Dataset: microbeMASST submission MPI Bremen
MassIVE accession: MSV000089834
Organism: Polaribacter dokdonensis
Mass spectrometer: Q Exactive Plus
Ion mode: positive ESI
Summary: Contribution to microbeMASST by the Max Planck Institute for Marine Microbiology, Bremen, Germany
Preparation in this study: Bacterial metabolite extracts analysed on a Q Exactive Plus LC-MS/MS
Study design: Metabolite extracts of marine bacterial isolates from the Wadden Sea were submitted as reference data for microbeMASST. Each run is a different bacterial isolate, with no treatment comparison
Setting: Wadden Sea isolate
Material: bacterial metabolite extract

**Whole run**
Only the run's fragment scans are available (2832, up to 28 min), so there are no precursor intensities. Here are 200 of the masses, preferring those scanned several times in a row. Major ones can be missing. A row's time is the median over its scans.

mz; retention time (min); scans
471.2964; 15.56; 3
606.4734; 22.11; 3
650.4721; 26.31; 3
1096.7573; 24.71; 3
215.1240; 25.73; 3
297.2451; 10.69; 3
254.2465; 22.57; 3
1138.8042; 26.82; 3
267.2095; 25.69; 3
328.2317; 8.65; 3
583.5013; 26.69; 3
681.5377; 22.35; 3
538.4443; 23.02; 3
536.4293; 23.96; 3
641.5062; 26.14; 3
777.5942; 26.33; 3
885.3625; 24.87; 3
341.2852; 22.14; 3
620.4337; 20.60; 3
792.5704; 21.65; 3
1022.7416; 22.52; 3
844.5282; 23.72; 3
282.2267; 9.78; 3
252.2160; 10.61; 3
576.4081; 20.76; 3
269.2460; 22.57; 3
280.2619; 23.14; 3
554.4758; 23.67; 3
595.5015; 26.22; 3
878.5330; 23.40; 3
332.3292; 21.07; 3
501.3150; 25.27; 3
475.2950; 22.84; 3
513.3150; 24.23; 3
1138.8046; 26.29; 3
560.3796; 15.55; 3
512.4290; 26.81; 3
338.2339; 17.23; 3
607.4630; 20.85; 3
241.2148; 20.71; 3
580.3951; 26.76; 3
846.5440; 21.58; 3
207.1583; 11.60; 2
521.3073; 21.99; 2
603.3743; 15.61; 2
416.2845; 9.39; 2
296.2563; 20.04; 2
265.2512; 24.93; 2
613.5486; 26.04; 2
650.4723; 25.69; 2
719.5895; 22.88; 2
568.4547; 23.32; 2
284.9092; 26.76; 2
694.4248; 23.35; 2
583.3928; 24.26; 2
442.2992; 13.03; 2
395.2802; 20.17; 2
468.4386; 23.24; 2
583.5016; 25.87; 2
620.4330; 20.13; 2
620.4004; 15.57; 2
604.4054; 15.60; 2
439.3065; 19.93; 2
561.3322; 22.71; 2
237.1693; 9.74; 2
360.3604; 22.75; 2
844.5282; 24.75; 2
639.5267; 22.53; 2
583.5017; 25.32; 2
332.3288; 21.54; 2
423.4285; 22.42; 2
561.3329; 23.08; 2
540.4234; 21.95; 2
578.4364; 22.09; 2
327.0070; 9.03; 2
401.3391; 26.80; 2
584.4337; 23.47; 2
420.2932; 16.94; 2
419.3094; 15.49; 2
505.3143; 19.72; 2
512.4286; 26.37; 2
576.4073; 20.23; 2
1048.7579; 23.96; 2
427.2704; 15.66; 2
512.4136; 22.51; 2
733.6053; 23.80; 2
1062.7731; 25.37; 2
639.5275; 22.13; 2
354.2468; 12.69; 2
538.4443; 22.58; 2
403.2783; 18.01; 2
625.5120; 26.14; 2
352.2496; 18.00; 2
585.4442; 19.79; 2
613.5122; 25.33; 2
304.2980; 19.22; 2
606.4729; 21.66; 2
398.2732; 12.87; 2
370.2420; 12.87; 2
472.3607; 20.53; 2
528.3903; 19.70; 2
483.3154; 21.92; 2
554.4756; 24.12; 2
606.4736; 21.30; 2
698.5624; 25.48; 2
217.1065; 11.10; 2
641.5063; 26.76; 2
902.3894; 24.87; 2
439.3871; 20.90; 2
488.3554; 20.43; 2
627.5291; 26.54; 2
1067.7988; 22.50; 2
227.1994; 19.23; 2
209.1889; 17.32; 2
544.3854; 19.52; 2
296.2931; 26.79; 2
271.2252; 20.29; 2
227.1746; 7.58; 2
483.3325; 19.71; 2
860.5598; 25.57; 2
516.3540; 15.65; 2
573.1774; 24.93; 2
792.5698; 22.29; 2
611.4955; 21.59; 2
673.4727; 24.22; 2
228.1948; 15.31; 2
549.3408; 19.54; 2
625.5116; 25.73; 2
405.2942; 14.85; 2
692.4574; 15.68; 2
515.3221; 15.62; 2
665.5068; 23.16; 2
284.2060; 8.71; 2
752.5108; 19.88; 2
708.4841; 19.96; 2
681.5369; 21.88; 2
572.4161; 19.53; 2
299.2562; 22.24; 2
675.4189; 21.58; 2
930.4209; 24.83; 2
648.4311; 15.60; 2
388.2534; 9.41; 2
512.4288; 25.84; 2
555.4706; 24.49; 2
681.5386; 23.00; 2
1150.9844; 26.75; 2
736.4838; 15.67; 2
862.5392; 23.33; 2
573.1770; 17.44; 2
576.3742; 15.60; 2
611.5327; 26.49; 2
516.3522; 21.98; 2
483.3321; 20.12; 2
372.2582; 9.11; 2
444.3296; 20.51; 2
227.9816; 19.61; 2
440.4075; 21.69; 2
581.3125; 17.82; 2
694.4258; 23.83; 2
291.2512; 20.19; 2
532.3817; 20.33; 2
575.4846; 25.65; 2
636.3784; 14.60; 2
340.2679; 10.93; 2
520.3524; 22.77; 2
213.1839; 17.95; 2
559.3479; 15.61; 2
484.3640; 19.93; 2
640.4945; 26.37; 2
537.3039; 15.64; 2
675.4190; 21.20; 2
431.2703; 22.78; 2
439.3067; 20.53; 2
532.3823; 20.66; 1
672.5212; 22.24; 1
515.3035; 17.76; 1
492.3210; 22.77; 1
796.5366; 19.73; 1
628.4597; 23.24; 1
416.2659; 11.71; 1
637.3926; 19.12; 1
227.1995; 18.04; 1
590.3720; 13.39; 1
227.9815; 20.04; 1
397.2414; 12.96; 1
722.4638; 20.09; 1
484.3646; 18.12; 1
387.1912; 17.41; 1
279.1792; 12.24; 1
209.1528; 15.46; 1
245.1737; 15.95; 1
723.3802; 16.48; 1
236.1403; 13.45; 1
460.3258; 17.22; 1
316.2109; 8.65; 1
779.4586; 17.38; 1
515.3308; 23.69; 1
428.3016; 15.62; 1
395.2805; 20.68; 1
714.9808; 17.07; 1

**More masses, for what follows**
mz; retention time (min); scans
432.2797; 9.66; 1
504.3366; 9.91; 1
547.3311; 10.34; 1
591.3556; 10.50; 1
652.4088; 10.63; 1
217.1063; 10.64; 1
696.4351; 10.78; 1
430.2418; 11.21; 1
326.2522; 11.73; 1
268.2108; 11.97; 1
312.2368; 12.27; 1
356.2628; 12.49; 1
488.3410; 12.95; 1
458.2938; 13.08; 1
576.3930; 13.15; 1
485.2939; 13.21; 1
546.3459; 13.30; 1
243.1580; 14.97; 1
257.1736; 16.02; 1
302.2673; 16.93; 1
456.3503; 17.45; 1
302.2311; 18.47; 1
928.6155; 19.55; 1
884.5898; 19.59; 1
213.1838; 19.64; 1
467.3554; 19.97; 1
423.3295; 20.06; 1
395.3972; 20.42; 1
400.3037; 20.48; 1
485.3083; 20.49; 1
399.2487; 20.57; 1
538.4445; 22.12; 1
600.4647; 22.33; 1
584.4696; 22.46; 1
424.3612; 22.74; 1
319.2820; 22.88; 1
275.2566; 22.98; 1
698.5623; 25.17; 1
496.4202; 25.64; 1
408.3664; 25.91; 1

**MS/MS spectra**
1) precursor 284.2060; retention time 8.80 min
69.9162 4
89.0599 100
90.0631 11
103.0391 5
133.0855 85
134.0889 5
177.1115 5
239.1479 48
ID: [M+NH4]+ of C12H26O6; best candidate, uncertain: 3,6,9,12,15-Pentaoxaheptadecan-1-ol, CCOCCOCCOCCOCCOCCO. Class: Organooxygen compounds.
Fragment ions:
239.1479 = C10H23O6+
133.0855 = C6H13O3+
103.0391 = C4H7O3+
89.0599 = C4H9O2+
Possible structures for C12H26O6 [M+NH4]+ (probability):
0.54 3,6,9,12,15-Pentaoxaheptadecan-1-ol, CCOCCOCCOCCOCCOCCO
0.46 other

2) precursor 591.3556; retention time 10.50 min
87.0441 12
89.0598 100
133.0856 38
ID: Tentative: HO-PEG13-OH (C26H54O14, [M+H]+), OCCOCCOCCOCCOCCOCCOCCOCCOCCOCCOCCOCCOCCO, or a close isomer.
Fragment ions:
133.0856 = C6H13O3+
89.0598 = C4H9O2+
87.0441 = C4H7O2+

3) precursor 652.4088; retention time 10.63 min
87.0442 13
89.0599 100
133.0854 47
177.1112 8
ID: C28H58O15, [M+NH4]+: HO-PEG14-OH or an isomer (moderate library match). OCCOCCOCCOCCOCCOCCOCCOCCOCCOCCOCCOCCOCCOCCO.
Fragment ions:
177.1112 = C8H17O4+
133.0854 = C6H13O3+
89.0599 = C4H9O2+
87.0442 = C4H7O2+

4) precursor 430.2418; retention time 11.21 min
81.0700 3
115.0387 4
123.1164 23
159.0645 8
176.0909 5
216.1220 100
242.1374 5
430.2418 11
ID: Likely COC(=O)CCC(=O)OCCN1C(C)(C)CC(OC(=O)CCC(=O)OC)CC1(C)C (C21H35NO8, [M+H]+).
Fragment ions:
430.2418 = precursor
216.1220 = C10H18NO4+
176.0909 = C7H14NO4+
159.0645 = C7H11O4+ (piece *CCOC(=O)CCC(=O)OC)
123.1164 = C9H15+
115.0387 = C5H7O3+ (piece *C(=O)CCC(=O)OC)
Possible structures for C21H35NO8 [M+H]+ (probability):
0.77 COC(=O)CCC(=O)OCCN1C(C)(C)CC(OC(=O)CCC(=O)OC)CC1(C)C
0.23 other

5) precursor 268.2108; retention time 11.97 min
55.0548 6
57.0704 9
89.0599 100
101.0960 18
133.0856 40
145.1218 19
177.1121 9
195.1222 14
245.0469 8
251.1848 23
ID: Tetraethyleneglycol monobutyl ether, CCCCOCCOCCOCCOCCO; C12H26O5, [M+NH4]+. No standard was run. Class: Organooxygen compounds.
Fragment ions:
251.1848 = C12H27O5+
195.1222 = C8H19O5+ (piece *OCCOCCOCCOCCO)
145.1218 = C8H17O2+ (piece *CCOCCOCCCC)
133.0856 = C6H13O3+ (piece *CCOCCOCCO)
101.0960 = C6H13O+ (piece *CCOCCCC)
89.0599 = C4H9O2+ (piece *CCOCCO)
57.0704 = C4H9+ (piece *CCCC)
55.0548 = C4H7+
Possible structures for C12H26O5 [M+NH4]+ (probability):
0.91 Tetraethyleneglycol monobutyl ether, CCCCOCCOCCOCCOCCO
0.09 other

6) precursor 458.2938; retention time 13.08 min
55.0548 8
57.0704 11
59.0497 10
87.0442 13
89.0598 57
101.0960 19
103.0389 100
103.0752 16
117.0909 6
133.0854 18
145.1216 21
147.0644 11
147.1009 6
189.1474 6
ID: [M+NH4]+ of C20H40O10; best candidate, uncertain: CCCCOCCOCCOCCOCCOCCOCCOCCOCC(=O)O.
Fragment ions:
189.1474 = C10H21O3+
147.1009 = C7H15O3+
147.0644 = C6H11O4+
145.1216 = C8H17O2+
133.0854 = C6H13O3+
117.0909 = C6H13O2+
103.0752 = C5H11O2+
103.0389 = C4H7O3+
101.0960 = C6H13O+
89.0598 = C4H9O2+
87.0442 = C4H7O2+
59.0497 = C3H7O+
57.0704 = C4H9+
55.0548 = C4H7+
Possible structures for C20H40O10 [M+NH4]+ (probability):
0.68 CCCCOCCOCCOCCOCCOCCOCCOCCOCC(=O)O
0.32 other

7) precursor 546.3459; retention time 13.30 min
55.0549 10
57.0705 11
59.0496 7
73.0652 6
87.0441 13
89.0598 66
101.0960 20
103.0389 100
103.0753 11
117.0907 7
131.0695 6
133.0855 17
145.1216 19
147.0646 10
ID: [M+NH4]+ of C24H48O12; best candidate, uncertain: CCCCOCCOCCOCCOCCOCCOCCOCCOCCOCCOCC(=O)O.
Fragment ions:
147.0646 = C6H11O4+
145.1216 = C8H17O2+
133.0855 = C6H13O3+
131.0695 = C6H11O3+
117.0907 = C6H13O2+
103.0753 = C5H11O2+
103.0389 = C4H7O3+
101.0960 = C6H13O+
89.0598 = C4H9O2+
87.0441 = C4H7O2+
73.0652 = C4H9O+
59.0496 = C3H7O+
57.0705 = C4H9+
55.0549 = C4H7+
Possible structures for C24H48O12 [M+NH4]+ (probability):
0.66 CCCCOCCOCCOCCOCCOCCOCCOCCOCCOCCOCC(=O)O
0.34 other

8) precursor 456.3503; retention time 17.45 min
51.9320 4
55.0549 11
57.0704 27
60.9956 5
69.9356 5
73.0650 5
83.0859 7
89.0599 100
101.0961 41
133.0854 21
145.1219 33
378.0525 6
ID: [M+NH4]+ of C22H46O8; best candidate, uncertain: CCCCOCCOCCOCCOCCOCCOCCOCCOCCCC.
Fragment ions:
145.1219 = C8H17O2+
133.0854 = C6H13O3+
101.0961 = C6H13O+
89.0599 = C4H9O2+
83.0859 = C6H11+
73.0650 = C4H9O+
57.0704 = C4H9+
55.0549 = C4H7+
Possible structures for C22H46O8 [M+NH4]+ (probability):
0.64 CCCCOCCOCCOCCOCCOCCOCCOCCOCCCC
0.36 other

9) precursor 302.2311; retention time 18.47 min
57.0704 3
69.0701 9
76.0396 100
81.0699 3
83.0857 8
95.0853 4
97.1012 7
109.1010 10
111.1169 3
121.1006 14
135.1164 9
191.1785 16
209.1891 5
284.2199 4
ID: Tentatively the lipid FA 14:0;O amide of glycine (C16H31NO4, [M+H]+).
Fragment ions:
209.1891 = C14H25O+
191.1785 = C14H23+
135.1164 = C10H15+
121.1006 = C9H13+
109.1010 = C8H13+
97.1012 = C7H13+
83.0857 = C6H11+
76.0396 = C2H6NO2+
69.0701 = C5H9+

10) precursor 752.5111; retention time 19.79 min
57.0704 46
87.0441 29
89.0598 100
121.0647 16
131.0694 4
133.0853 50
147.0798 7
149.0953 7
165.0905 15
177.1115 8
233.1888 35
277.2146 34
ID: Likely CC(C)(C)CC(C)(C)c1ccc(OCCOCCOCCOCCOCCOCCOCCOCCOCCOCCOCCOCCO)cc1 (C38H70O13, [M+NH4]+). Class: Benzene and substituted derivatives.
Fragment ions:
233.1888 = C16H25O+ (piece *CCOc1ccc(C(C)(C)CC(C)(C)C)cc1)
177.1115 = C8H17O4+ (piece *CCOCCOCCOCCO)
165.0905 = C10H13O2+
149.0953 = C10H13O+
147.0798 = C10H11O+
133.0853 = C6H13O3+ (piece *CCOCCOCCO)
121.0647 = C8H9O+
89.0598 = C4H9O2+ (piece *CCOCCO)
87.0441 = C4H7O2+
57.0704 = C4H9+ (piece *C(C)(C)C)
Possible structures for C38H70O13 [M+NH4]+ (probability):
0.75 CC(C)(C)CC(C)(C)c1ccc(OCCOCCOCCOCCOCCOCCOCCOCCOCCOCCOCCOCCO)cc1
0.04 CCCCCCCCc1ccc(OCCOCCOCCOCCOCCOCCOCCOCCOCCOCCOCCOCCO)cc1
0.21 other

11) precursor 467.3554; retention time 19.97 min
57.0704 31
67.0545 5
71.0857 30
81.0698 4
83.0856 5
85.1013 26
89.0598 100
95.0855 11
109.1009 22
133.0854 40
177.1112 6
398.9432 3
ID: [M+H]+ of C24H50O8; a weak lead is CCCCCCCCCCOCCOCCOCCOCCOCCOCCOCCO or something close to it.
Fragment ions:
177.1112 = C8H17O4+
133.0854 = C6H13O3+
109.1009 = C8H13+
95.0855 = C7H11+
89.0598 = C4H9O2+
85.1013 = C6H13+
83.0856 = C6H11+
71.0857 = C5H11+
67.0545 = C5H7+
57.0704 = C4H9+

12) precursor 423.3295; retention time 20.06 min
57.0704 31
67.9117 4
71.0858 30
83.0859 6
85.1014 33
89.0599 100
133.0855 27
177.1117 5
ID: [M+H]+ of C22H46O7; a weak lead is CCCCCCCCCCOCCOCCOCCOCCOCCOCCO or something close to it.
Fragment ions:
177.1117 = C8H17O4+
133.0855 = C6H13O3+
89.0599 = C4H9O2+
85.1014 = C6H13+
83.0859 = C6H11+
71.0858 = C5H11+
57.0704 = C4H9+

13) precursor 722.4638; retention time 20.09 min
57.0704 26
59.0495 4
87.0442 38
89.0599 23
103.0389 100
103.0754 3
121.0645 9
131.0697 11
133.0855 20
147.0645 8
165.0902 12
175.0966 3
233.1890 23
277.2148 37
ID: [M+NH4]+ of C36H64O13; best candidate, uncertain: CC(C)(C)CC(C)(C)c1ccc(OCCOCCOCCOCCOCCOCCOCCOCCOCCOCCOCC(=O)O)cc1.
Fragment ions:
233.1890 = C16H25O+
165.0902 = C10H13O2+
147.0645 = C6H11O4+
133.0855 = C6H13O3+
131.0697 = C6H11O3+
121.0645 = C8H9O+
103.0389 = C4H7O3+
89.0599 = C4H9O2+
87.0442 = C4H7O2+
57.0704 = C4H9+
Possible structures for C36H64O13 [M+NH4]+ (probability):
0.50 CC(C)(C)CC(C)(C)c1ccc(OCCOCCOCCOCCOCCOCCOCCOCCOCCOCCOCC(=O)O)cc1
0.14 CCCCCCCCc1ccc(OCCOCCOCCOCCOCCOCCOCCOCCOCCOCCOCC(=O)O)cc1
0.36 other

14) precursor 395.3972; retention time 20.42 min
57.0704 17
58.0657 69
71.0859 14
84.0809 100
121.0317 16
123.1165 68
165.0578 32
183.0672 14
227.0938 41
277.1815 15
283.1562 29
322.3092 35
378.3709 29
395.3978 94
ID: [M+H]+ of C25H50N2O; a weak lead is N-(2,2,6,6-tetramethylpiperidin-4-yl)hexadecanamide, CCCCCCCCCCCCCCCC(=O)NC1CC(C)(C)NC(C)(C)C1 or something close to it.
Fragment ions:
395.3978 = precursor
322.3092 = C21H40NO+
123.1165 = C9H15+
84.0809 = C5H10N+
71.0859 = C5H11+
58.0657 = C3H8N+
57.0704 = C4H9+

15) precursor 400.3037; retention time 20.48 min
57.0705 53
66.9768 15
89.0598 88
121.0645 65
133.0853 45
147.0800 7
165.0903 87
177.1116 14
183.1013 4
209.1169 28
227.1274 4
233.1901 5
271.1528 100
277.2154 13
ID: Likely Triton X-45(n=4), CC(C)(C)CC(C)(C)c1ccc(OCCOCCOCCOCCO)cc1 (C22H38O5, [M+NH4]+).
Fragment ions:
271.1528 = C14H23O5+ (piece *c1ccc(OCCOCCOCCOCCO)cc1)
209.1169 = C12H17O3+
165.0903 = C10H13O2+
147.0800 = C10H11O+
121.0645 = C8H9O+
57.0705 = C4H9+ (piece *C(C)(C)C)
Possible structures for C22H38O5 [M+NH4]+ (probability):
0.79 Triton X-45(n=4), CC(C)(C)CC(C)(C)c1ccc(OCCOCCOCCOCCO)cc1
0.21 other

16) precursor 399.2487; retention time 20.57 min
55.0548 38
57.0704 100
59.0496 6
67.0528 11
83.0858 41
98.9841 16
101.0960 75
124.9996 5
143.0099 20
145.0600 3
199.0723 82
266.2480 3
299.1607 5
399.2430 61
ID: [M+H]+, C18H39O7P, CCCCOCCOP(=O)(OCCOCCCC)OCCOCCCC, Tri(butoxyethyl)phosphate [level 2] Isomers are not excluded.
Fragment ions:
299.1607 = C12H28O6P+
199.0723 = C6H16O5P+
143.0099 = C2H8O5P+
124.9996 = C2H6O4P+
101.0960 = C6H13O+
98.9841 = H4O4P+
83.0858 = C6H11+
59.0496 = C3H7O+
57.0704 = C4H9+
55.0548 = C4H7+

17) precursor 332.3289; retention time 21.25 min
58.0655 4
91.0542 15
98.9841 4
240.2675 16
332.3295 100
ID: Benzyl-dimethyl-tetradecylammonium, CCCCCCCCCCCCCC[N+](C)(C)Cc1ccccc1 or a close isomer (C23H42N, [M]+).
Fragment ions:
332.3295 = precursor
240.2675 = C16H34N+
91.0542 = C7H7+
58.0655 = C3H8N+

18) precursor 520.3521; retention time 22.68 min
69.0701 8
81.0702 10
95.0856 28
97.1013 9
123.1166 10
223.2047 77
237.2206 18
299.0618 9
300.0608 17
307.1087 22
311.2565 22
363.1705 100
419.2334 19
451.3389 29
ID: [M+NH4]+ of C30H47O4P; best candidate, uncertain: bis(2,4-ditert-butylphenyl) ethyl phosphate, CCOP(=O)(Oc1ccc(C(C)(C)C)cc1C(C)(C)C)Oc1ccc(C(C)(C)C)cc1C(C)(C)C. A better scan would help confirm this.
Fragment ions:
419.2334 = C24H36O4P+
363.1705 = C20H28O4P+
307.1087 = C16H20O4P+
237.2206 = C16H29O+
223.2047 = C15H27O+
123.1166 = C9H15+
97.1013 = C7H13+
95.0856 = C7H11+
81.0702 = C6H9+
69.0701 = C5H9+
Possible structures for C30H47O4P [M+NH4]+ (probability):
0.58 bis(2,4-ditert-butylphenyl) ethyl phosphate, CCOP(=O)(Oc1ccc(C(C)(C)C)cc1C(C)(C)C)Oc1ccc(C(C)(C)C)cc1C(C)(C)C
0.42 other

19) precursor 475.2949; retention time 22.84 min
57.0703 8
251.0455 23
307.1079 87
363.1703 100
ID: [M+H]+ of C28H43O4P; best candidate, uncertain: bis(2,4-ditert-butylphenyl) hydrogen phosphate, CC(C)(C)c1ccc(OP(=O)(O)Oc2ccc(C(C)(C)C)cc2C(C)(C)C)c(C(C)(C)C)c1.
Fragment ions:
363.1703 = C20H28O4P+
307.1079 = C16H20O4P+
251.0455 = C12H12O4P+
57.0703 = C4H9+
Possible structures for C28H43O4P [M+H]+ (probability):
0.59 bis(2,4-ditert-butylphenyl) hydrogen phosphate, CC(C)(C)c1ccc(OP(=O)(O)Oc2ccc(C(C)(C)C)cc2C(C)(C)C)c(C(C)(C)C)c1
0.41 other

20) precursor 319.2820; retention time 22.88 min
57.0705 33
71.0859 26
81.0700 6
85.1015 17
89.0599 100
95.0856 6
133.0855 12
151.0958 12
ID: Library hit: Triethylene Glycol Monododecyl Ether; C18H38O4; [M+H]+; CCCCCCCCCCCCOCCOCCOCCO. The spectrum does not place double bonds or branches.
Fragment ions:
151.0958 = C6H15O4+
85.1015 = C6H13+
71.0859 = C5H11+
57.0705 = C4H9+

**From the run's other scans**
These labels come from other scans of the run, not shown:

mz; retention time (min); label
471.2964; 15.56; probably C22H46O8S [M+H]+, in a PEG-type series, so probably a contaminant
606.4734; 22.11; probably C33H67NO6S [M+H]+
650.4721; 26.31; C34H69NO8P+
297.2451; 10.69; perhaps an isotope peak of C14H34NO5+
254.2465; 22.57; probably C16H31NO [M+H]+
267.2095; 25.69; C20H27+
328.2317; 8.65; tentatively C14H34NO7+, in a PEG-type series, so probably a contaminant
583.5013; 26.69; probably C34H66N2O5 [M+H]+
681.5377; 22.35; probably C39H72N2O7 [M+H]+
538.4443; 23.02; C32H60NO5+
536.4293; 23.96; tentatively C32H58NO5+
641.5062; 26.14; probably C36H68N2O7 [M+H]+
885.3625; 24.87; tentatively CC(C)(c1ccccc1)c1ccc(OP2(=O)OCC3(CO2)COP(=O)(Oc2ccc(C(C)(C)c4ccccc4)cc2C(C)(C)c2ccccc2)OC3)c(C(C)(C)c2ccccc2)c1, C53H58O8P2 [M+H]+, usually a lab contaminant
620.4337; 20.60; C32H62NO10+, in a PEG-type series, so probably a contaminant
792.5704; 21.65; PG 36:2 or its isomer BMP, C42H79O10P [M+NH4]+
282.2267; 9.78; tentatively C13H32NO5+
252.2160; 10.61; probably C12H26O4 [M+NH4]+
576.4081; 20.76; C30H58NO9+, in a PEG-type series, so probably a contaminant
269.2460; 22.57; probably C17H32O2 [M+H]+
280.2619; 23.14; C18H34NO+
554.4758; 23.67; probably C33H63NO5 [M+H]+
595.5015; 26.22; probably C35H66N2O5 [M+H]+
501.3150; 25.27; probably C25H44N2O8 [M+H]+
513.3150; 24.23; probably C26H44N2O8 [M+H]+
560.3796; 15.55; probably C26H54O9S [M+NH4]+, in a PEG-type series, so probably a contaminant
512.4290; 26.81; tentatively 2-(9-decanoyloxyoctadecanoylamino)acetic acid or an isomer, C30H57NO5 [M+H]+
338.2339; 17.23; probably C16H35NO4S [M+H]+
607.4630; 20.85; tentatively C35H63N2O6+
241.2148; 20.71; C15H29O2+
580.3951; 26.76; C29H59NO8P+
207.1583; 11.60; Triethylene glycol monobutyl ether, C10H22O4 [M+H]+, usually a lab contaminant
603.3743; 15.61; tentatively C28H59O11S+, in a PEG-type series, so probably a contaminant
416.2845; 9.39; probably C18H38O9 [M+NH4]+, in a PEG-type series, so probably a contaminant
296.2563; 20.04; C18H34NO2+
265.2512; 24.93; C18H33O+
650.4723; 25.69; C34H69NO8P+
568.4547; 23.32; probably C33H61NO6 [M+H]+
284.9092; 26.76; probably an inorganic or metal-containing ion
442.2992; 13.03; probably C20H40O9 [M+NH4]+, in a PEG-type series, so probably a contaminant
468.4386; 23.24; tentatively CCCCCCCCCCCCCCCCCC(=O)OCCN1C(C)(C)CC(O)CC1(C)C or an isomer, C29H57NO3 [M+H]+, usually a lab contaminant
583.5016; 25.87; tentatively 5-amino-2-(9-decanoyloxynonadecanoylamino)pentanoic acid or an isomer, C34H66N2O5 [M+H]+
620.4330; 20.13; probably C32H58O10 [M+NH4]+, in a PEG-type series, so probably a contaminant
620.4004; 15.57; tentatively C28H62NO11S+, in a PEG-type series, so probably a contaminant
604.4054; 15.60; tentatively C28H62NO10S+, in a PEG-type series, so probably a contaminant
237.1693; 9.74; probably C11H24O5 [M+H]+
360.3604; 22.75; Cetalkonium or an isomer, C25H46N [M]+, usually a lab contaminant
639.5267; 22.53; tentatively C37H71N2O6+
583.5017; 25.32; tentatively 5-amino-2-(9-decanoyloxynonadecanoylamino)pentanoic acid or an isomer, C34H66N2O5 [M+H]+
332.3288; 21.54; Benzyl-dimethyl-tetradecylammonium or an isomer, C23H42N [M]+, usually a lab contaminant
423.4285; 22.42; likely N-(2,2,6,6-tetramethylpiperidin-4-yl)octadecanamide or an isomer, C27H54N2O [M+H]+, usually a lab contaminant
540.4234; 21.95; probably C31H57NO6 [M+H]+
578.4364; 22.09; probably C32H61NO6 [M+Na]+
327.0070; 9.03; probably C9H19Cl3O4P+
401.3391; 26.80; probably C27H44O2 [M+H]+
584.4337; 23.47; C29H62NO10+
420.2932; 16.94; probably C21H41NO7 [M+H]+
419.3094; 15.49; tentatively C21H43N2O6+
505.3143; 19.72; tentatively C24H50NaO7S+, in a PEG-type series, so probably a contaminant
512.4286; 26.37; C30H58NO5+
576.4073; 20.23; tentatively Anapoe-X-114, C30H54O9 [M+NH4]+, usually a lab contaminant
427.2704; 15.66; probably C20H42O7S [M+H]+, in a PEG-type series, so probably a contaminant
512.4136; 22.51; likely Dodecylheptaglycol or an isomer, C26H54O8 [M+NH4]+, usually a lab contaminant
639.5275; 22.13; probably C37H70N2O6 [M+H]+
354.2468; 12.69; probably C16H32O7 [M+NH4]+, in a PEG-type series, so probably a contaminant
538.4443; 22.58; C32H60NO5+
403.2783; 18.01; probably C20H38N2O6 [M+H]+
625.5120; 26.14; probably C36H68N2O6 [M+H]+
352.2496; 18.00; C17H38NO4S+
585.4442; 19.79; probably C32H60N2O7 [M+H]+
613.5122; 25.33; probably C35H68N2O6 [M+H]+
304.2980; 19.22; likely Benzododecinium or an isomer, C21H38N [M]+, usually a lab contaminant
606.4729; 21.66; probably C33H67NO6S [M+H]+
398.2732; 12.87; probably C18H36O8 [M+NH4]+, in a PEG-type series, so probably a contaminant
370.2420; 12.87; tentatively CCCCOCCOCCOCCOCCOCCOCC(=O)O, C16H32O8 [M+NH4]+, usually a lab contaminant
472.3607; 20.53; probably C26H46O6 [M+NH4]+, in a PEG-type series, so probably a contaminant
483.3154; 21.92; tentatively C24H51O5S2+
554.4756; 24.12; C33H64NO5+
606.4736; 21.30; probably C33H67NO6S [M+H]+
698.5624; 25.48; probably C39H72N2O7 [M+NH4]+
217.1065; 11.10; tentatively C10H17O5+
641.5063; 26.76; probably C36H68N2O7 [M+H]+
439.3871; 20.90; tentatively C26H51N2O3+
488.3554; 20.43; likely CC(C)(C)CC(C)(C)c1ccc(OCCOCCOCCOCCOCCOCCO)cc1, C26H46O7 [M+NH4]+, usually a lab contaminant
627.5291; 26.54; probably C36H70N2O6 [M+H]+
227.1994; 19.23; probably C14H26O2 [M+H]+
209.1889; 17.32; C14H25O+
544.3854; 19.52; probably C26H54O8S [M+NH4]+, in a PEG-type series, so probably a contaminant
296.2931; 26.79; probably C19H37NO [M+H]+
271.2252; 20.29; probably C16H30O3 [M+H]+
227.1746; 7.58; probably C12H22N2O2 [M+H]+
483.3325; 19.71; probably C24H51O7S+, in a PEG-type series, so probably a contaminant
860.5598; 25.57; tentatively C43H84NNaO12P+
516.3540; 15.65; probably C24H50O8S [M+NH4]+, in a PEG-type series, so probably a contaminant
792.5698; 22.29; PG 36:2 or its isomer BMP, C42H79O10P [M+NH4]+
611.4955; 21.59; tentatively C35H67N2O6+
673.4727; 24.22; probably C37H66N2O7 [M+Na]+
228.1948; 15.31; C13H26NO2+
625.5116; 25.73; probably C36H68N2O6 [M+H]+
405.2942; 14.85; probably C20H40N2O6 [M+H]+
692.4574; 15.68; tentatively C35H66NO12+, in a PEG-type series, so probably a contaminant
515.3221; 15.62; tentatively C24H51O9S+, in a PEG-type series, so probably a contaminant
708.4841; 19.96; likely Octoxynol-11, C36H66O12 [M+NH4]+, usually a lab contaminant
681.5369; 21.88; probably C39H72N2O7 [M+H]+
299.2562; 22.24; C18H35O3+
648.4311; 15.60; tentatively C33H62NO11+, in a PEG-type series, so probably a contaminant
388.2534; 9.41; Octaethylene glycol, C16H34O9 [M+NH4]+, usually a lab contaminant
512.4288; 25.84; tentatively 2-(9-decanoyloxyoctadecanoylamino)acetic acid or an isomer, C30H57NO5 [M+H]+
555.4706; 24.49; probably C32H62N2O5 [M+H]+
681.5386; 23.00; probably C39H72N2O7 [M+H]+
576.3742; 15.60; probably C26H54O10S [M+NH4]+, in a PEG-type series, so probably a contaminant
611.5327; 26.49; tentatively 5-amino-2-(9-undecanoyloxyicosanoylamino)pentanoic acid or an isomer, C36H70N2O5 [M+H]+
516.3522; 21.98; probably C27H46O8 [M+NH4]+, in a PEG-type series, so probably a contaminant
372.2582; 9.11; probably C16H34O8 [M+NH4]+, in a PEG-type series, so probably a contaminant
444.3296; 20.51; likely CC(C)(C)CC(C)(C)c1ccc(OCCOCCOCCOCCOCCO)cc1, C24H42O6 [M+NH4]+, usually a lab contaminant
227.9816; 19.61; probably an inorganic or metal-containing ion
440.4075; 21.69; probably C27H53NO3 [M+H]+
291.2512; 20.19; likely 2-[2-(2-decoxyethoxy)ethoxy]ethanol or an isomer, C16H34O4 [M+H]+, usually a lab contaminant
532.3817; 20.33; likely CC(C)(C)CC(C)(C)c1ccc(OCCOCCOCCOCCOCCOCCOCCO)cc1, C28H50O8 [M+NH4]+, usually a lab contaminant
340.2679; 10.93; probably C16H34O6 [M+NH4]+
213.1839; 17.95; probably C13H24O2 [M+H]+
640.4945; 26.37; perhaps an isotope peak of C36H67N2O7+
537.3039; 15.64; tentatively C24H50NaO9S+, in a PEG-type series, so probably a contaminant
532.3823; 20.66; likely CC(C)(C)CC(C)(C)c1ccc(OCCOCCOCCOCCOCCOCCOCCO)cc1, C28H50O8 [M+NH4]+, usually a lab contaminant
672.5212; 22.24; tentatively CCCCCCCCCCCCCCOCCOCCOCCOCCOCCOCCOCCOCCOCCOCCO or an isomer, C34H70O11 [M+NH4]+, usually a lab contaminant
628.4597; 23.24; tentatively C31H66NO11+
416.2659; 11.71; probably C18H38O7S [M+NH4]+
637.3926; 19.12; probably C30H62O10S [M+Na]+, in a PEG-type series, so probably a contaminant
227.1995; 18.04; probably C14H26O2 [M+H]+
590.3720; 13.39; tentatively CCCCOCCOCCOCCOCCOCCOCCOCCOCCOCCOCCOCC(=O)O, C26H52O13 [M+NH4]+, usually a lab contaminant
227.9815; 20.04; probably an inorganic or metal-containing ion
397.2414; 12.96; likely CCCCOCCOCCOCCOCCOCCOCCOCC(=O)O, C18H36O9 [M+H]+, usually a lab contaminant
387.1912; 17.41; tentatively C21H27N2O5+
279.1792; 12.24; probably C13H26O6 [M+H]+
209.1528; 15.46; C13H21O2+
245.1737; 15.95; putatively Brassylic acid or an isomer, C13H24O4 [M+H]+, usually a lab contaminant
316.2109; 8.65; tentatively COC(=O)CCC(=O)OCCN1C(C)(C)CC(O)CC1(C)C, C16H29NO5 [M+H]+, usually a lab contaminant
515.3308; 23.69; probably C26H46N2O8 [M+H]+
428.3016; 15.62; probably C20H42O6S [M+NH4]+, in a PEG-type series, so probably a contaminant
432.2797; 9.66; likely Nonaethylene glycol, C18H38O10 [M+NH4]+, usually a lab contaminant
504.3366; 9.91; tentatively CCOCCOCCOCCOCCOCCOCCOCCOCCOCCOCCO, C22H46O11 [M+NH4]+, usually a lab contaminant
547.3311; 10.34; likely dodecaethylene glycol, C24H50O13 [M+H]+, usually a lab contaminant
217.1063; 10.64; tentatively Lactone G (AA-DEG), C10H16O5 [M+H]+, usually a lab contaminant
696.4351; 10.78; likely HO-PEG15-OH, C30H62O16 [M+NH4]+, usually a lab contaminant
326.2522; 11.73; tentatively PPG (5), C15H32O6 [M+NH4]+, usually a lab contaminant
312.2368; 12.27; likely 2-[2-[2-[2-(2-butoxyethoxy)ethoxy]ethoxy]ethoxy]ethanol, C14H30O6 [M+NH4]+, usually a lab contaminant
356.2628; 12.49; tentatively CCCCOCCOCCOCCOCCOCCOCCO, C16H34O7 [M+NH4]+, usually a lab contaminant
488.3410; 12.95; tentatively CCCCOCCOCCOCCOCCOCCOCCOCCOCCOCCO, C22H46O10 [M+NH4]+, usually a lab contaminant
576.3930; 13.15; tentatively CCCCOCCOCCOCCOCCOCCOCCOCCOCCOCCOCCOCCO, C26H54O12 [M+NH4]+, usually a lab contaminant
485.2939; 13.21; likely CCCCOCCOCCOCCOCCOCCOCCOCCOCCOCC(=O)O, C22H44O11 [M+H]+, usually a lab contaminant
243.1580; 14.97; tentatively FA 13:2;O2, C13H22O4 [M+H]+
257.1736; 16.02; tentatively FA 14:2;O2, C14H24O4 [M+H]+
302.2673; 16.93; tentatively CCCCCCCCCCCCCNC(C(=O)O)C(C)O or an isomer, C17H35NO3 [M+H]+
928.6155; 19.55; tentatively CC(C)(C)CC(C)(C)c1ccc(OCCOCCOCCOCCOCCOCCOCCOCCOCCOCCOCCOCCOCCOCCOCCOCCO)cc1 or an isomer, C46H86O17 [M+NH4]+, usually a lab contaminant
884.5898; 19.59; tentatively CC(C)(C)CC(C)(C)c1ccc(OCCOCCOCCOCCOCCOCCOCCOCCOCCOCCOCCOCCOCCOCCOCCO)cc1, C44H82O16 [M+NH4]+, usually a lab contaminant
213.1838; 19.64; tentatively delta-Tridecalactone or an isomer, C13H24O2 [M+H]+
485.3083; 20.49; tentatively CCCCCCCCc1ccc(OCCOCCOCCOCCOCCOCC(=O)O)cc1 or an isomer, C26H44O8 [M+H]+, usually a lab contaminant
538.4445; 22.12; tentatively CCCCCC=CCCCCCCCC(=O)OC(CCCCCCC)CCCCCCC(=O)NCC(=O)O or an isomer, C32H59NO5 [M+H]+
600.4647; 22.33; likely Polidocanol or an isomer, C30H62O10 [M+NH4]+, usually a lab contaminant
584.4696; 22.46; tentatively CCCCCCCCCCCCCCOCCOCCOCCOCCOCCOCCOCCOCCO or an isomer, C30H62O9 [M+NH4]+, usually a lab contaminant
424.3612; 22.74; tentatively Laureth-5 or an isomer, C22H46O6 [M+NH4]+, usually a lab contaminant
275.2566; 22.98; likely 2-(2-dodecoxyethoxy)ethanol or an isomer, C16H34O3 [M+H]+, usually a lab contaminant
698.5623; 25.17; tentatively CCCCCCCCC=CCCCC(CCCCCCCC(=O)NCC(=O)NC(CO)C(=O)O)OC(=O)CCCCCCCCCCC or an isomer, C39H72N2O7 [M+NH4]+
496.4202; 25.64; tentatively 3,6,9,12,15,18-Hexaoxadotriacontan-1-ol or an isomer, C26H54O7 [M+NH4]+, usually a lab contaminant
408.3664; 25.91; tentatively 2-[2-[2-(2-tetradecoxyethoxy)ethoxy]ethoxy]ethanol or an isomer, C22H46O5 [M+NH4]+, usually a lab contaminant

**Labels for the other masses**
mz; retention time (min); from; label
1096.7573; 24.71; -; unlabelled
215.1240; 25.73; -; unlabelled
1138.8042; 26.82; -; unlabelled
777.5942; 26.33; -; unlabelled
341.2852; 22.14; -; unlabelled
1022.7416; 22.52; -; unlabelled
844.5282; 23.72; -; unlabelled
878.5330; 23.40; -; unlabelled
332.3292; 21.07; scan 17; Benzyl-dimethyl-tetradecylammonium or an isomer, C23H42N [M]+, usually a lab contaminant
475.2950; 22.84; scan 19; tentatively bis(2,4-ditert-butylphenyl) hydrogen phosphate, C28H43O4P [M+H]+, usually a lab contaminant
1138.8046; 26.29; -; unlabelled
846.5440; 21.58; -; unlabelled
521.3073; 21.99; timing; probably [M+Na]+ of the molecule that gives 516.3522 (C27H46O8), in a PEG-type series, so probably a contaminant
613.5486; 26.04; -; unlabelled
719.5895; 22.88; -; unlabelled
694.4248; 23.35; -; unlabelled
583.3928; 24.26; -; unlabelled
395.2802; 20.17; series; probably an ethoxylated polymer, one of a series with steps of C2H4O
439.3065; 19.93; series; probably an ethoxylated polymer, one of a series with steps of C2H4O
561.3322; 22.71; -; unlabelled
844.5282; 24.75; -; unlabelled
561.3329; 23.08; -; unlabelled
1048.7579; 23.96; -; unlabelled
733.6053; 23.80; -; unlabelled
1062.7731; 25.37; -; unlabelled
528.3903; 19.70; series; probably an ethoxylated polymer, one of a series with steps of C2H4O
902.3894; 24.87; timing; probably [M+NH4]+ of the molecule that gives 885.3625 (C53H58O8P2), usually a lab contaminant
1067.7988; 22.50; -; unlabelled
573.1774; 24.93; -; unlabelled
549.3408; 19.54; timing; probably [M+Na]+ of the molecule that gives 544.3854 (C26H54O8S), in a PEG-type series, so probably a contaminant
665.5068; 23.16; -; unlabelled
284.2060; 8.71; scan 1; tentatively 3,6,9,12,15-Pentaoxaheptadecan-1-ol, C12H26O6 [M+NH4]+, usually a lab contaminant
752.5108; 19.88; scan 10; likely CC(C)(C)CC(C)(C)c1ccc(OCCOCCOCCOCCOCCOCCOCCOCCOCCOCCOCCOCCO)cc1, C38H70O13 [M+NH4]+, usually a lab contaminant
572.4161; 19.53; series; probably an ethoxylated polymer, one of a series with steps of C2H4O
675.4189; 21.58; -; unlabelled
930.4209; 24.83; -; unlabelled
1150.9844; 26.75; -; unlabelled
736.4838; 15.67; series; probably an ethoxylated polymer, one of a series with steps of C2H4O
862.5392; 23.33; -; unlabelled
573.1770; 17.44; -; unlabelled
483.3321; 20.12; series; probably an ethoxylated polymer, one of a series with steps of C2H4O
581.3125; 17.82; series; probably an ethoxylated polymer, one of a series with steps of C2H4O
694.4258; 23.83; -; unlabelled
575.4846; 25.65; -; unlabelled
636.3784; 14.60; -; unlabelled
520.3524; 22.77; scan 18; tentatively bis(2,4-ditert-butylphenyl) ethyl phosphate, C30H47O4P [M+NH4]+, usually a lab contaminant
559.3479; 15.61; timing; probably [M+H]+ of the molecule that gives 576.3742 (C26H54O10S), in a PEG-type series, so probably a contaminant
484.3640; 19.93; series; probably an ethoxylated polymer, one of a series with steps of C2H4O
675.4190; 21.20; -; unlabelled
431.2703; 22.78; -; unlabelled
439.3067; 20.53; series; probably an ethoxylated polymer, one of a series with steps of C2H4O
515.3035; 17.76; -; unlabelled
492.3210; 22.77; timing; probably [M+NH4]+ of the molecule that gives 475.2950 (C28H43O4P), usually a lab contaminant
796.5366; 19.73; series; probably an ethoxylated polymer, one of a series with steps of C2H4O
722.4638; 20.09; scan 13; tentatively CC(C)(C)CC(C)(C)c1ccc(OCCOCCOCCOCCOCCOCCOCCOCCOCCOCCOCC(=O)O)cc1, C36H64O13 [M+NH4]+, usually a lab contaminant
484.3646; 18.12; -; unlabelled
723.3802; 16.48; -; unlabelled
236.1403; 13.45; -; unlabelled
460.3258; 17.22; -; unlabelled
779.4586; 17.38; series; probably an ethoxylated polymer, one of a series with steps of C2H4O
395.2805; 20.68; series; probably an ethoxylated polymer, one of a series with steps of C2H4O
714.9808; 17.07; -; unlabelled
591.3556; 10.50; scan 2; tentatively HO-PEG13-OH or an isomer, C26H54O14 [M+H]+, usually a lab contaminant
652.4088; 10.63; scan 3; tentatively HO-PEG14-OH or an isomer, C28H58O15 [M+NH4]+, usually a lab contaminant
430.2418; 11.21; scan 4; likely COC(=O)CCC(=O)OCCN1C(C)(C)CC(OC(=O)CCC(=O)OC)CC1(C)C, C21H35NO8 [M+H]+, usually a lab contaminant
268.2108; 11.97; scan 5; Tetraethyleneglycol monobutyl ether, C12H26O5 [M+NH4]+, usually a lab contaminant
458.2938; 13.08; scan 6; tentatively CCCCOCCOCCOCCOCCOCCOCCOCCOCC(=O)O, C20H40O10 [M+NH4]+, usually a lab contaminant
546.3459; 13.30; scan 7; tentatively CCCCOCCOCCOCCOCCOCCOCCOCCOCCOCCOCC(=O)O, C24H48O12 [M+NH4]+, usually a lab contaminant
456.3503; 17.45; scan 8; tentatively CCCCOCCOCCOCCOCCOCCOCCOCCOCCCC, C22H46O8 [M+NH4]+, usually a lab contaminant
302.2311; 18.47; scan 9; tentatively FA 14:0;O amide of glycine, C16H31NO4 [M+H]+
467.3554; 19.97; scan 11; tentatively CCCCCCCCCCOCCOCCOCCOCCOCCOCCOCCO or an isomer, C24H50O8 [M+H]+, usually a lab contaminant
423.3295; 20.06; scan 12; tentatively CCCCCCCCCCOCCOCCOCCOCCOCCOCCO or an isomer, C22H46O7 [M+H]+, usually a lab contaminant
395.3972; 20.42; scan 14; tentatively N-(2,2,6,6-tetramethylpiperidin-4-yl)hexadecanamide or an isomer, C25H50N2O [M+H]+, usually a lab contaminant
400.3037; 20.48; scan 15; likely Triton X-45(n=4), C22H38O5 [M+NH4]+, usually a lab contaminant
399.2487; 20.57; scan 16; putatively Tri(butoxyethyl)phosphate, C18H39O7P [M+H]+, usually a lab contaminant
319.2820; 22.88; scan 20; putatively Triethylene Glycol Monododecyl Ether or an isomer, C18H38O4 [M+H]+, usually a lab contaminant

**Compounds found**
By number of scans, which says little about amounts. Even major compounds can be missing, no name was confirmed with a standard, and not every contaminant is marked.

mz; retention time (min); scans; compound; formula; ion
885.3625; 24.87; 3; tentatively CC(C)(c1ccccc1)c1ccc(OP2(=O)OCC3(CO2)COP(=O)(Oc2ccc(C(C)(C)c4ccccc4)cc2C(C)(C)c2ccccc2)OC3)c(C(C)(C)c2ccccc2)c1, usually a lab contaminant; C53H58O8P2; [M+H]+
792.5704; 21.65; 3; PG 36:2 or its isomer BMP; C42H79O10P; [M+NH4]+
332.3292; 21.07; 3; Benzyl-dimethyl-tetradecylammonium or an isomer, usually a lab contaminant; C23H42N; [M]+
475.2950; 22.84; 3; tentatively bis(2,4-ditert-butylphenyl) hydrogen phosphate, usually a lab contaminant; C28H43O4P; [M+H]+
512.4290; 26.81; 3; tentatively 2-(9-decanoyloxyoctadecanoylamino)acetic acid or an isomer; C30H57NO5; [M+H]+
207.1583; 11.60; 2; Triethylene glycol monobutyl ether, usually a lab contaminant; C10H22O4; [M+H]+
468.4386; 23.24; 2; tentatively CCCCCCCCCCCCCCCCCC(=O)OCCN1C(C)(C)CC(O)CC1(C)C or an isomer, usually a lab contaminant; C29H57NO3; [M+H]+
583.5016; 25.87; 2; tentatively 5-amino-2-(9-decanoyloxynonadecanoylamino)pentanoic acid or an isomer; C34H66N2O5; [M+H]+
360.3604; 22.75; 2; Cetalkonium or an isomer, usually a lab contaminant; C25H46N; [M]+
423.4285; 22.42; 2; likely N-(2,2,6,6-tetramethylpiperidin-4-yl)octadecanamide or an isomer, usually a lab contaminant; C27H54N2O; [M+H]+
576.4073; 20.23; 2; tentatively Anapoe-X-114, usually a lab contaminant; C30H54O9; [M+NH4]+
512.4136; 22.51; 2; likely Dodecylheptaglycol or an isomer, usually a lab contaminant; C26H54O8; [M+NH4]+
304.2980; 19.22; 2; likely Benzododecinium or an isomer, usually a lab contaminant; C21H38N; [M]+
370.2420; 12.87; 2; tentatively CCCCOCCOCCOCCOCCOCCOCC(=O)O, usually a lab contaminant; C16H32O8; [M+NH4]+
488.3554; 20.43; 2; likely CC(C)(C)CC(C)(C)c1ccc(OCCOCCOCCOCCOCCOCCO)cc1, usually a lab contaminant; C26H46O7; [M+NH4]+
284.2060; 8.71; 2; tentatively 3,6,9,12,15-Pentaoxaheptadecan-1-ol, usually a lab contaminant; C12H26O6; [M+NH4]+
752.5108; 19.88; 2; likely CC(C)(C)CC(C)(C)c1ccc(OCCOCCOCCOCCOCCOCCOCCOCCOCCOCCOCCOCCO)cc1, usually a lab contaminant; C38H70O13; [M+NH4]+
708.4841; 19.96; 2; likely Octoxynol-11, usually a lab contaminant; C36H66O12; [M+NH4]+
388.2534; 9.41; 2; Octaethylene glycol, usually a lab contaminant; C16H34O9; [M+NH4]+
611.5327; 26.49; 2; tentatively 5-amino-2-(9-undecanoyloxyicosanoylamino)pentanoic acid or an isomer; C36H70N2O5; [M+H]+
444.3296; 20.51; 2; likely CC(C)(C)CC(C)(C)c1ccc(OCCOCCOCCOCCOCCO)cc1, usually a lab contaminant; C24H42O6; [M+NH4]+
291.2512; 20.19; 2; likely 2-[2-(2-decoxyethoxy)ethoxy]ethanol or an isomer, usually a lab contaminant; C16H34O4; [M+H]+
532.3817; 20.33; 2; likely CC(C)(C)CC(C)(C)c1ccc(OCCOCCOCCOCCOCCOCCOCCO)cc1, usually a lab contaminant; C28H50O8; [M+NH4]+
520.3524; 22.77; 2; tentatively bis(2,4-ditert-butylphenyl) ethyl phosphate, usually a lab contaminant; C30H47O4P; [M+NH4]+
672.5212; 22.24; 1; tentatively CCCCCCCCCCCCCCOCCOCCOCCOCCOCCOCCOCCOCCOCCOCCO or an isomer, usually a lab contaminant; C34H70O11; [M+NH4]+
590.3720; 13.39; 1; tentatively CCCCOCCOCCOCCOCCOCCOCCOCCOCCOCCOCCOCC(=O)O, usually a lab contaminant; C26H52O13; [M+NH4]+
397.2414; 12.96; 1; likely CCCCOCCOCCOCCOCCOCCOCCOCC(=O)O, usually a lab contaminant; C18H36O9; [M+H]+
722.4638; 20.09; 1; tentatively CC(C)(C)CC(C)(C)c1ccc(OCCOCCOCCOCCOCCOCCOCCOCCOCCOCCOCC(=O)O)cc1, usually a lab contaminant; C36H64O13; [M+NH4]+
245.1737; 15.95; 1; putatively Brassylic acid or an isomer, usually a lab contaminant; C13H24O4; [M+H]+
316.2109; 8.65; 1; tentatively COC(=O)CCC(=O)OCCN1C(C)(C)CC(O)CC1(C)C, usually a lab contaminant; C16H29NO5; [M+H]+
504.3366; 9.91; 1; tentatively CCOCCOCCOCCOCCOCCOCCOCCOCCOCCOCCO, usually a lab contaminant; C22H46O11; [M+NH4]+
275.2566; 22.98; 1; likely 2-(2-dodecoxyethoxy)ethanol or an isomer, usually a lab contaminant; C16H34O3; [M+H]+
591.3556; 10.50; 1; tentatively HO-PEG13-OH or an isomer, usually a lab contaminant; C26H54O14; [M+H]+
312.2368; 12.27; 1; likely 2-[2-[2-[2-(2-butoxyethoxy)ethoxy]ethoxy]ethoxy]ethanol, usually a lab contaminant; C14H30O6; [M+NH4]+
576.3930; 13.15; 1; tentatively CCCCOCCOCCOCCOCCOCCOCCOCCOCCOCCOCCOCCO, usually a lab contaminant; C26H54O12; [M+NH4]+
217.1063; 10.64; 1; tentatively Lactone G (AA-DEG), usually a lab contaminant; C10H16O5; [M+H]+
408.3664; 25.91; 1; tentatively 2-[2-[2-(2-tetradecoxyethoxy)ethoxy]ethoxy]ethanol or an isomer, usually a lab contaminant; C22H46O5; [M+NH4]+
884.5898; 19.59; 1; tentatively CC(C)(C)CC(C)(C)c1ccc(OCCOCCOCCOCCOCCOCCOCCOCCOCCOCCOCCOCCOCCOCCOCCO)cc1, usually a lab contaminant; C44H82O16; [M+NH4]+
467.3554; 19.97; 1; tentatively CCCCCCCCCCOCCOCCOCCOCCOCCOCCOCCO or an isomer, usually a lab contaminant; C24H50O8; [M+H]+
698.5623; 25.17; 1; tentatively CCCCCCCCC=CCCCC(CCCCCCCC(=O)NCC(=O)NC(CO)C(=O)O)OC(=O)CCCCCCCCCCC or an isomer; C39H72N2O7; [M+NH4]+
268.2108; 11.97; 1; Tetraethyleneglycol monobutyl ether, usually a lab contaminant; C12H26O5; [M+NH4]+
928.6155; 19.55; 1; tentatively CC(C)(C)CC(C)(C)c1ccc(OCCOCCOCCOCCOCCOCCOCCOCCOCCOCCOCCOCCOCCOCCOCCOCCO)cc1 or an isomer, usually a lab contaminant; C46H86O17; [M+NH4]+
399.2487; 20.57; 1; putatively Tri(butoxyethyl)phosphate, usually a lab contaminant; C18H39O7P; [M+H]+
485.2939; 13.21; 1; likely CCCCOCCOCCOCCOCCOCCOCCOCCOCCOCC(=O)O, usually a lab contaminant; C22H44O11; [M+H]+
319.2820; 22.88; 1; putatively Triethylene Glycol Monododecyl Ether or an isomer, usually a lab contaminant; C18H38O4; [M+H]+
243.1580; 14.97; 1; tentatively FA 13:2;O2; C13H22O4; [M+H]+
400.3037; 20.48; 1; likely Triton X-45(n=4), usually a lab contaminant; C22H38O5; [M+NH4]+
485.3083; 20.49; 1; tentatively CCCCCCCCc1ccc(OCCOCCOCCOCCOCCOCC(=O)O)cc1 or an isomer, usually a lab contaminant; C26H44O8; [M+H]+
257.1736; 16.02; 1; tentatively FA 14:2;O2; C14H24O4; [M+H]+
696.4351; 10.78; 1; likely HO-PEG15-OH, usually a lab contaminant; C30H62O16; [M+NH4]+
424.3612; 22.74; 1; tentatively Laureth-5 or an isomer, usually a lab contaminant; C22H46O6; [M+NH4]+
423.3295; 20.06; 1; tentatively CCCCCCCCCCOCCOCCOCCOCCOCCOCCO or an isomer, usually a lab contaminant; C22H46O7; [M+H]+
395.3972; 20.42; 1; tentatively N-(2,2,6,6-tetramethylpiperidin-4-yl)hexadecanamide or an isomer, usually a lab contaminant; C25H50N2O; [M+H]+
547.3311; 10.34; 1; likely dodecaethylene glycol, usually a lab contaminant; C24H50O13; [M+H]+
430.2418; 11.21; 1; likely COC(=O)CCC(=O)OCCN1C(C)(C)CC(OC(=O)CCC(=O)OC)CC1(C)C, usually a lab contaminant; C21H35NO8; [M+H]+
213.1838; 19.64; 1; tentatively delta-Tridecalactone or an isomer; C13H24O2; [M+H]+
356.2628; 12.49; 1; tentatively CCCCOCCOCCOCCOCCOCCOCCO, usually a lab contaminant; C16H34O7; [M+NH4]+
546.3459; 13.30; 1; tentatively CCCCOCCOCCOCCOCCOCCOCCOCCOCCOCCOCC(=O)O, usually a lab contaminant; C24H48O12; [M+NH4]+
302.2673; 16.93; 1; tentatively CCCCCCCCCCCCCNC(C(=O)O)C(C)O or an isomer; C17H35NO3; [M+H]+
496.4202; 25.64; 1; tentatively 3,6,9,12,15,18-Hexaoxadotriacontan-1-ol or an isomer, usually a lab contaminant; C26H54O7; [M+NH4]+
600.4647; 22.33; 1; likely Polidocanol or an isomer, usually a lab contaminant; C30H62O10; [M+NH4]+
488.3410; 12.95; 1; tentatively CCCCOCCOCCOCCOCCOCCOCCOCCOCCOCCO, usually a lab contaminant; C22H46O10; [M+NH4]+
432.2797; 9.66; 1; likely Nonaethylene glycol, usually a lab contaminant; C18H38O10; [M+NH4]+
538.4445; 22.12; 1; tentatively CCCCCC=CCCCCCCCC(=O)OC(CCCCCCC)CCCCCCC(=O)NCC(=O)O or an isomer; C32H59NO5; [M+H]+
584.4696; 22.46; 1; tentatively CCCCCCCCCCCCCCOCCOCCOCCOCCOCCOCCOCCOCCO or an isomer, usually a lab contaminant; C30H62O9; [M+NH4]+
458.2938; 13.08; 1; tentatively CCCCOCCOCCOCCOCCOCCOCCOCCOCC(=O)O, usually a lab contaminant; C20H40O10; [M+NH4]+
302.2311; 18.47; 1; tentatively FA 14:0;O amide of glycine; C16H31NO4; [M+H]+
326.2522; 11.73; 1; tentatively PPG (5), usually a lab contaminant; C15H32O6; [M+NH4]+
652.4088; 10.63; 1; tentatively HO-PEG14-OH or an isomer, usually a lab contaminant; C28H58O15; [M+NH4]+
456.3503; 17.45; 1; tentatively CCCCOCCOCCOCCOCCOCCOCCOCCOCCCC, usually a lab contaminant; C22H46O8; [M+NH4]+